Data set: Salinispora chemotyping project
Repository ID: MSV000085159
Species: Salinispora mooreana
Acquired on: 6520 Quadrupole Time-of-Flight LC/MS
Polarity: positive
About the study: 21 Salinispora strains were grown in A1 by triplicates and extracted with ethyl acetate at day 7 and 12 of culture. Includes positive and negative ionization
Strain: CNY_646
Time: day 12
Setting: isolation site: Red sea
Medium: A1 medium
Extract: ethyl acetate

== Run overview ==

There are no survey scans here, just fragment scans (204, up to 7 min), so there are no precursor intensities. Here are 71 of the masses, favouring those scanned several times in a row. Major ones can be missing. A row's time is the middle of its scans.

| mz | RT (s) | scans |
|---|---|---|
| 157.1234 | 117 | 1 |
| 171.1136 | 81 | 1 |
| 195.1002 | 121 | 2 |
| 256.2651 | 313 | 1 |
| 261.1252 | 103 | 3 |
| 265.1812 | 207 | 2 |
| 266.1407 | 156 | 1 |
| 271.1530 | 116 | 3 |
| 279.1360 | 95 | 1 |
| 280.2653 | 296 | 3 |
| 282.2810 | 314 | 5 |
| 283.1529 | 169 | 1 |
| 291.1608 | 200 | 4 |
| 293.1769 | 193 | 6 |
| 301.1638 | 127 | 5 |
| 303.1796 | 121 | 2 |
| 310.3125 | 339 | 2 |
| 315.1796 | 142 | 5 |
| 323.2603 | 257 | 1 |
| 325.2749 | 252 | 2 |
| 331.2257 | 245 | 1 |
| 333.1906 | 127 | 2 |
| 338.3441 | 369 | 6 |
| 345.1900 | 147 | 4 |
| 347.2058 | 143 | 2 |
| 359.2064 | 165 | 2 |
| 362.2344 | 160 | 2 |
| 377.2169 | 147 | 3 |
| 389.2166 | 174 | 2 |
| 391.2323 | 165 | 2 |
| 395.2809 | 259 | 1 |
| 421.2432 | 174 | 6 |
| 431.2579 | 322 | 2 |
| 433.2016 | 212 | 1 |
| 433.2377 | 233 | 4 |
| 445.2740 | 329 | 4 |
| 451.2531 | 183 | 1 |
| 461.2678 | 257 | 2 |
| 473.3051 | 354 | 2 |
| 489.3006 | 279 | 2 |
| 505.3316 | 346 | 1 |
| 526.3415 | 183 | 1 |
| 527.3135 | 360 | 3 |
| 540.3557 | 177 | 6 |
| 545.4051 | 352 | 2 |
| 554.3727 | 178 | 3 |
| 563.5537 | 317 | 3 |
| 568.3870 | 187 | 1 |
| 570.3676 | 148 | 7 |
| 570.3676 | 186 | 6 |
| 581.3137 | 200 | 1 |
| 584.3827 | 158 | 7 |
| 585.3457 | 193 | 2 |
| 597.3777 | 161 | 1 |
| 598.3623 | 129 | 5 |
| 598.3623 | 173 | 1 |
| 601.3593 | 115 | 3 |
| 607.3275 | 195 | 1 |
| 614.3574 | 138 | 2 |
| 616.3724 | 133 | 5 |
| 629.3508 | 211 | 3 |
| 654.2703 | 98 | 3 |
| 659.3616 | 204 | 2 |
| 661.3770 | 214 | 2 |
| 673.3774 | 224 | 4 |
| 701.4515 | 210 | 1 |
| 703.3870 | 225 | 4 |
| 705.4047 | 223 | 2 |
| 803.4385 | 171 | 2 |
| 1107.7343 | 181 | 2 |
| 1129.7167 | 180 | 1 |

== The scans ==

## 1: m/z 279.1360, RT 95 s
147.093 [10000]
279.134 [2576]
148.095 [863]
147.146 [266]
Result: [M+H]+ of C14H18N2O4, probably alpha-ribazole, Cc1cc2ncn(C3OC(CO)C(O)C3O)c2cc1C.
Assigned peaks:
- 147.093 C9H11N2+
- 279.134 precursor
Structure candidates for C14H18N2O4 [M+H]+, most likely first:
- alpha-ribazole, Cc1cc2ncn(C3OC(CO)C(O)C3O)c2cc1C 0.81
- other 0.19

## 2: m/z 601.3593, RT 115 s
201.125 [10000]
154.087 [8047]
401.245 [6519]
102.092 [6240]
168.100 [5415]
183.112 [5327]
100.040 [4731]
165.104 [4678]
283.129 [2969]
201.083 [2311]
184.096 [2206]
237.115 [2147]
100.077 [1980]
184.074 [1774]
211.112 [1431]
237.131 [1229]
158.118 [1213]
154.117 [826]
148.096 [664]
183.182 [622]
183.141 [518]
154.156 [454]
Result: [M+H]+ of C27H48N6O9, probably deferrioxamine E, O=C1CCC(O)=NCCCCCN(O)C(=O)CCC(O)=NCCCCCN(O)C(=O)CCC(O)=NCCCCCN1O. Likely class: Macrolactams.
Assigned peaks:
- 100.040 C4H6NO2+
- 102.092 C5H12NO+
- 148.096 C6H14NO3+
- 154.087 C8H12NO2+
- 158.118 C8H16NO2+
- 168.100 C7H12N4O+•
- 183.112 C9H15N2O2+
- 184.096 C9H14NO3+
- 201.125 C12H15N3+•
- 211.112 C15H15O+
- 237.115 C16H15NO+•
- 237.131 C6H17N6O4+
Structure candidates for C27H48N6O9 [M+H]+, most likely first:
- deferrioxamine E, O=C1CCC(O)=NCCCCCN(O)C(=O)CCC(O)=NCCCCCN(O)C(=O)CCC(O)=NCCCCCN1O 0.78
- other 0.22

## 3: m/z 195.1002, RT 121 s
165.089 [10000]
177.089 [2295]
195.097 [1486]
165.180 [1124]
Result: C9H16NaO3+; most likely C9H16O3 as [M+Na]+. No structure assigned.
Assigned peaks:
- 165.089 C8H14NaO2+ loss of CH2O
- 177.089 C9H14NaO2+ loss of H2O
- 195.097 precursor

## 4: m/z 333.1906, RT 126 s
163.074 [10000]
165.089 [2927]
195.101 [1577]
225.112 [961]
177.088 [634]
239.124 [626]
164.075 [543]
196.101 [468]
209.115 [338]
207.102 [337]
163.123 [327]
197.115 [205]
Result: C12H25N6O5+; most likely C12H24N6O5 as [M+H]+. No structure assigned.
Assigned peaks:
- 177.088 C7H9N6+
- 239.124 C9H15N6O2+
Structure candidates for C12H24N6O5 [M+H]+, most likely first:
- COCN(COC)c1nc(NCO)nc(N(COC)COC)n1 0.47
- COCNc1nc(N(CO)COC)nc(N(COC)COC)n1 0.30
- other 0.23

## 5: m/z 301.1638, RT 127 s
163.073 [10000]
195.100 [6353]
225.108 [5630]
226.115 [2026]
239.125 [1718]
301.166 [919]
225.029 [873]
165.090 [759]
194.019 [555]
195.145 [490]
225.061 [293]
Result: C11H21N6O4+; most likely C11H20N6O4 as [M+H]+. No structure assigned.
Assigned peaks:
- 163.073 C6H7N6+
- 195.100 C9H13N3O2+•
- 225.108 C8H13N6O2+ loss of C3H8O2
- 239.125 C9H15N6O2+ loss of C2H6O2
Structure candidates, most likely first:
- COCNc1nc(N(CO)COC)nc(N(CO)COC)n1 as [M+H-H2O]+ 0.18
- COCNc1nc(NC(C)=O)nc(N(COC)COC)n1 as [M+H]+ 0.07
- COCN(CO)c1nc(NCO)nc(N(COC)COC)n1 as [M+H-H2O]+ 0.06
- COCNc1nc(N(C)COC)nc(N(C=O)COC)n1 as [M+H]+ 0.04
- other 0.65

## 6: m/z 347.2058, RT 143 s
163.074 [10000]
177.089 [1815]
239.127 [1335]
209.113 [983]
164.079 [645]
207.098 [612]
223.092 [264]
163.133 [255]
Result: Tentatively COCNc1nc(N(COC)COC)nc(N(COC)COC)n1 (C13H26N6O5, [M+H]+). Likely class: Triazines.
Assigned peaks:
- 207.098 C7H15N2O5+
- 209.113 C7H17N2O5+
- 239.127 C11H17N3O3+•
Structure candidates for C13H26N6O5 [M+H]+, most likely first:
- COCNc1nc(N(COC)COC)nc(N(COC)COC)n1 0.69
- other 0.31

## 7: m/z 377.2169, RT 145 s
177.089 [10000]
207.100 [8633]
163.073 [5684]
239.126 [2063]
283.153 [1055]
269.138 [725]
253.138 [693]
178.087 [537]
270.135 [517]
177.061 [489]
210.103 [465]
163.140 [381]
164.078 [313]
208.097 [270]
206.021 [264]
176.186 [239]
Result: Level 2: C14H28N6O6 | [M+H]+ | COCN(CO)c1nc(N(COC)COC)nc(N(COC)COC)n1.
Assigned peaks:
- 253.138 C9H21N2O6+
- 283.153 C13H21N3O4+•

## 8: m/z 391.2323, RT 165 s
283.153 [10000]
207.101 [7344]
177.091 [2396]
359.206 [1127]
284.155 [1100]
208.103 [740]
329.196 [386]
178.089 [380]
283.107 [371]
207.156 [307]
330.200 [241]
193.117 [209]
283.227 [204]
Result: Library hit: Hexa(methoxymethyl)melamine; C15H30N6O6; [M+H]+; COCN(COC)c1nc(N(COC)COC)nc(N(COC)COC)n1. A positional isomer or stereoisomer could give the same spectrum. Compound class: Organic nitrogen compounds / Organonitrogen compounds.
Assigned peaks:
- 177.091 C11H13O2+
- 283.153 C13H21N3O4+•

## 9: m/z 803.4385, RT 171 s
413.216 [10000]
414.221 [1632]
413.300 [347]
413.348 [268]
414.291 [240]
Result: Tentatively Hexa(methoxymethyl)melamine, COCN(COC)c1nc(N(COC)COC)nc(N(COC)COC)n1 (C15H30N6O6, [2M+Na]+). This ion alone may not settle the call.

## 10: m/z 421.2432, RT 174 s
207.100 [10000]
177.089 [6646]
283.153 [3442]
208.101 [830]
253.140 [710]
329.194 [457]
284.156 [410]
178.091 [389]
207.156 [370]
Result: [M+H]+ of C16H32N6O7, probably COCOCN(COC)c1nc(N(COC)COC)nc(N(COC)COC)n1. Likely class: Organonitrogen compounds.
Assigned peaks:
- 177.089 C7H9N6+
- 207.100 C12H15O3+
- 253.140 C9H21N2O6+
Structure candidates for C16H32N6O7 [M+H]+, most likely first:
- COCOCN(COC)c1nc(N(COC)COC)nc(N(COC)COC)n1 0.76
- other 0.24

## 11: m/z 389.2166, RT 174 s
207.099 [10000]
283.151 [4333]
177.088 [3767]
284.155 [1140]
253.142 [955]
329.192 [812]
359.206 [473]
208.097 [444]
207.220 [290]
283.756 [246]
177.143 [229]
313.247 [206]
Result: C15H29N6O6+; most likely C15H28N6O6 as [M+H]+. No structure assigned.
Assigned peaks:
- 207.099 C8H11N6O+
- 208.097 C11H14NO3+
- 283.151 C11H19N6O3+
- 329.192 C13H25N6O4+ loss of C2H4O2
- 359.206 C14H27N6O5+ loss of CH2O
Structure candidates for C15H28N6O6 [M+H]+, most likely first:
- COCN(COC)c1nc(N(COC)COC)nc(N2COC(C)OC2)n1 0.09
- COCN(CC=O)c1nc(N(COC)COC)nc(N(COC)COC)n1 0.06
- other 0.85

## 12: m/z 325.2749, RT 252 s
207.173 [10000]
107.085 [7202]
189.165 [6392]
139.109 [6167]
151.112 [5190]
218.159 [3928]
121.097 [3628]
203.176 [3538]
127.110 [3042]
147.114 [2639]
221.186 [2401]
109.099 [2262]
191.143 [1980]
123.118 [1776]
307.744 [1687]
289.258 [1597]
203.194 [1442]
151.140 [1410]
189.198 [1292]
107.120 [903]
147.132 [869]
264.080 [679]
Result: C20H37O3+; most likely C20H36O3 as [M+H]+. No structure assigned. Some main peaks are unassigned, so the spectrum may be mixed.

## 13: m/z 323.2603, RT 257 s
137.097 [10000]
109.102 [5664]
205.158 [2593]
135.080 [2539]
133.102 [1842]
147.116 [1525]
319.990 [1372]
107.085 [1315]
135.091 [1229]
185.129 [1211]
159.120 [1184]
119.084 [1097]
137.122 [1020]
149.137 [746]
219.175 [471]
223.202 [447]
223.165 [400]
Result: C20H35O3+; most likely C20H34O3 as [M+H]+. No structure assigned.
Assigned peaks:
- 107.085 C8H11+
- 133.102 C10H13+
- 135.080 C9H11O+
- 137.097 C9H13O+
- 147.116 C11H15+
- 205.158 C14H21O+
- 219.175 C15H23O+

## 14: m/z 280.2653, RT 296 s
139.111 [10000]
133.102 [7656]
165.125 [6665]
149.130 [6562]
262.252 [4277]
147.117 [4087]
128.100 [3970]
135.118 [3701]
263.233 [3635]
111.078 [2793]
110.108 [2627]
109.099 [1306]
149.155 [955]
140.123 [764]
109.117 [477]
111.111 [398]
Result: C18H34NO+; most likely C18H33NO as [M+H]+. No structure assigned.

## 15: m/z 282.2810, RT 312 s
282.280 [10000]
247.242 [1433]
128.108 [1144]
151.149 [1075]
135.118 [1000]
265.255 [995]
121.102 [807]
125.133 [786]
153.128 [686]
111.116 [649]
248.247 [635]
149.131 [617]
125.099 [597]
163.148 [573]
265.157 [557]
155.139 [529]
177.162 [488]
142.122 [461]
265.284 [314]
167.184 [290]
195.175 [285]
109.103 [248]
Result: C18H36NO+; most likely C18H35NO as [M+H]+. No structure assigned.
Assigned peaks:
- 111.116 C8H15+
- 121.102 C9H13+
- 125.133 C9H17+
- 128.108 C7H14NO+
- 135.118 C10H15+
- 142.122 C8H16NO+
- 149.131 C11H17+
- 151.149 C11H19+
- 195.175 C13H23O+ loss of C5H13N
- 247.242 C18H31+ loss of H2O + NH3
- 282.280 precursor

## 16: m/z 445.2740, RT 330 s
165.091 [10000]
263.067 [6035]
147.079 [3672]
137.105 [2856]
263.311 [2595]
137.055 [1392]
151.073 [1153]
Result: C23H42O6P+; most likely C23H41O6P as [M+H]+. No structure assigned. Likely class: Lactones.
Assigned peaks:
- 147.079 C10H11O+
- 165.091 C10H13O2+
- 263.067 C10H16O6P+
Structure candidates for C23H41O6P [M+H]+, most likely first:
- Salinipostin C, CCCCCCCCCCCCCOP1(=O)OCC2COC(=O)C2=C(CCCC)O1 0.25
- Salinipostin E, CCCCCCCCCCCCCOP1(=O)OCC2COC(=O)C2=C(CC(C)C)O1 0.20
- other 0.55

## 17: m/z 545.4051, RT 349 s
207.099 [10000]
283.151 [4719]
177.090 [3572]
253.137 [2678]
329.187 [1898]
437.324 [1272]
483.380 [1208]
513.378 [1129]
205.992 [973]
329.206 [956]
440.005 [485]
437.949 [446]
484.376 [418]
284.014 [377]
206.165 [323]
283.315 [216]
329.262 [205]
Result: C26H53N6O6+; most likely C26H52N6O6 as [M+H]+. No structure assigned.
Assigned peaks:
- 177.090 C11H13O2+
- 207.099 C8H11N6O+
- 283.151 C11H19N6O3+
- 329.206 C16H29N2O5+
- 437.324 C24H43N3O4+•
- 483.380 C25H49N5O4+•
- 513.378 C25H49N6O5+ loss of CH4O
Structure candidates for C26H52N6O6 [M+H]+, most likely first:
- CCCCCCCCCCCCOCN(COC)c1nc(N(COC)COC)nc(N(COC)COC)n1 (in silico) 0.22
- other 0.78

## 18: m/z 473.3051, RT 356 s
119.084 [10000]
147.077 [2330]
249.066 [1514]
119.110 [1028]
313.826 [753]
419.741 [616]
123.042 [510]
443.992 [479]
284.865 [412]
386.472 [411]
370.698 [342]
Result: C25H46O6P+; most likely C25H45O6P as [M+H]+. No structure assigned. A better scan would help confirm this.
Assigned peaks:
- 119.084 C9H11+
- 249.066 C13H14O3P+
Structure candidates for C25H45O6P [M+H]+, most likely first:
- Salinipostin A, CCCCCCCCCCCCCCCOP1(=O)OCC2COC(=O)C2=C(CCCC)O1 0.34
- other 0.66

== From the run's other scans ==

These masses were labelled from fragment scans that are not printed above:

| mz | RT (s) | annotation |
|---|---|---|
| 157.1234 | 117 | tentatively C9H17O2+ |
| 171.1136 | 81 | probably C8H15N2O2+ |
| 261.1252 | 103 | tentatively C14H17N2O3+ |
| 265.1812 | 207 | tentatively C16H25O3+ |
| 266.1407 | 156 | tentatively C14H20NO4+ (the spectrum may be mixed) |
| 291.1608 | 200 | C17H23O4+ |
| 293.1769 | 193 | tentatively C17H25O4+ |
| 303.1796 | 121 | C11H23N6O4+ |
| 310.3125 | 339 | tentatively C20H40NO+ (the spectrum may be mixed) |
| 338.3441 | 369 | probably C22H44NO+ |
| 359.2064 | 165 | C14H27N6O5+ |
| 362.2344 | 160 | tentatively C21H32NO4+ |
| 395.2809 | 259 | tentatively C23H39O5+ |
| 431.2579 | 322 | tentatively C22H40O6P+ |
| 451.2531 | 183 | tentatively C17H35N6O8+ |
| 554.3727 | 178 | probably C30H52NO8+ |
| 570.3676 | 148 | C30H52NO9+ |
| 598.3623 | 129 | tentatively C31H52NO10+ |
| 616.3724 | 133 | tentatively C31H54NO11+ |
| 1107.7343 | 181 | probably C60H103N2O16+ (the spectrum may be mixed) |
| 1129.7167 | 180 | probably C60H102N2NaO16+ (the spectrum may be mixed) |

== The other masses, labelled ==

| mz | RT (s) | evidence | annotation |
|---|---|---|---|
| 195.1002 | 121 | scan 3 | probably C9H16O3 [M+Na]+ |
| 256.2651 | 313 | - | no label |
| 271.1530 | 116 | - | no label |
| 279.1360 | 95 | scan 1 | likely alpha-ribazole, C14H18N2O4 [M+H]+ |
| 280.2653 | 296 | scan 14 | probably C18H33NO [M+H]+ |
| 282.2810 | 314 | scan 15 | probably C18H35NO [M+H]+ |
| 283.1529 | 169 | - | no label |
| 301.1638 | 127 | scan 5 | probably C11H20N6O4 [M+H]+ |
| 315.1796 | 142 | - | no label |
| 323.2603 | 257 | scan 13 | probably C20H34O3 [M+H]+ |
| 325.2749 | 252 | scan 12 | probably C20H36O3 [M+H]+ (the spectrum may be mixed) |
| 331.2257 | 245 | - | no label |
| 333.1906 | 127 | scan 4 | probably C12H24N6O5 [M+H]+ |
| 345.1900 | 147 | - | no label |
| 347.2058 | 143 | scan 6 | tentatively COCNc1nc(N(COC)COC)nc(N(COC)COC)n1, C13H26N6O5 [M+H]+, usually a lab contaminant |
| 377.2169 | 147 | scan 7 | putatively COCN(CO)c1nc(N(COC)COC)nc(N(COC)COC)n1, C14H28N6O6 [M+H]+, usually a lab contaminant |
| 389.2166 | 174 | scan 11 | probably C15H28N6O6 [M+H]+ |
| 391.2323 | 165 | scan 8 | putatively Hexa(methoxymethyl)melamine, C15H30N6O6 [M+H]+, usually a lab contaminant |
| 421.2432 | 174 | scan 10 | likely COCOCN(COC)c1nc(N(COC)COC)nc(N(COC)COC)n1, C16H32N6O7 [M+H]+, usually a lab contaminant |
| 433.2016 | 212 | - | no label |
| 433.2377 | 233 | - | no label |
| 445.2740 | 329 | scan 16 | probably C23H41O6P [M+H]+ |
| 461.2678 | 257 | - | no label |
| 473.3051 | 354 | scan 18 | probably C25H45O6P [M+H]+ |
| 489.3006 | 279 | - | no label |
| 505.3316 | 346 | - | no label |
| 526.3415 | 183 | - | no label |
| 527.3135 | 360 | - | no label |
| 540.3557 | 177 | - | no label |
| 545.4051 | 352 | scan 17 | probably C26H52N6O6 [M+H]+ |
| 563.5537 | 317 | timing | probably [2M+H]+ of the molecule that gives 282.2810 (C18H35NO) |
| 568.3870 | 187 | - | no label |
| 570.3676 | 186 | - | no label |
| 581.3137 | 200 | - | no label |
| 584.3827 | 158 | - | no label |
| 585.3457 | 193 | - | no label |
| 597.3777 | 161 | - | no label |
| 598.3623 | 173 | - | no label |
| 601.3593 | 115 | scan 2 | likely deferrioxamine E, C27H48N6O9 [M+H]+ |
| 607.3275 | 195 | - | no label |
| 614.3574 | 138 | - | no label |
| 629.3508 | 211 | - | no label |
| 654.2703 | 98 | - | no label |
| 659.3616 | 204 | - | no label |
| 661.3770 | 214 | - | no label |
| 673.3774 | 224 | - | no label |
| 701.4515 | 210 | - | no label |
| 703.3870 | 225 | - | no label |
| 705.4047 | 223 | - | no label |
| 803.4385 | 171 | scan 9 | tentatively Hexa(methoxymethyl)melamine, C15H30N6O6 [2M+Na]+, usually a lab contaminant |

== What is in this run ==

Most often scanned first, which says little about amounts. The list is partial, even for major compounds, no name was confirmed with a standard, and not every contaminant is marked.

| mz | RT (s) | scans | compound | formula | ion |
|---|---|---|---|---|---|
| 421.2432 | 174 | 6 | likely COCOCN(COC)c1nc(N(COC)COC)nc(N(COC)COC)n1, usually a lab contaminant | C16H32N6O7 | [M+H]+ |
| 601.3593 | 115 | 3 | likely deferrioxamine E | C27H48N6O9 | [M+H]+ |
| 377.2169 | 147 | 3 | putatively COCN(CO)c1nc(N(COC)COC)nc(N(COC)COC)n1, usually a lab contaminant | C14H28N6O6 | [M+H]+ |
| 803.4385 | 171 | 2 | tentatively Hexa(methoxymethyl)melamine, usually a lab contaminant | C15H30N6O6 | [2M+Na]+ |
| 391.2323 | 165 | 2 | putatively Hexa(methoxymethyl)melamine, usually a lab contaminant | C15H30N6O6 | [M+H]+ |
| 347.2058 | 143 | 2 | tentatively COCNc1nc(N(COC)COC)nc(N(COC)COC)n1, usually a lab contaminant | C13H26N6O5 | [M+H]+ |
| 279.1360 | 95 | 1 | likely alpha-ribazole | C14H18N2O4 | [M+H]+ |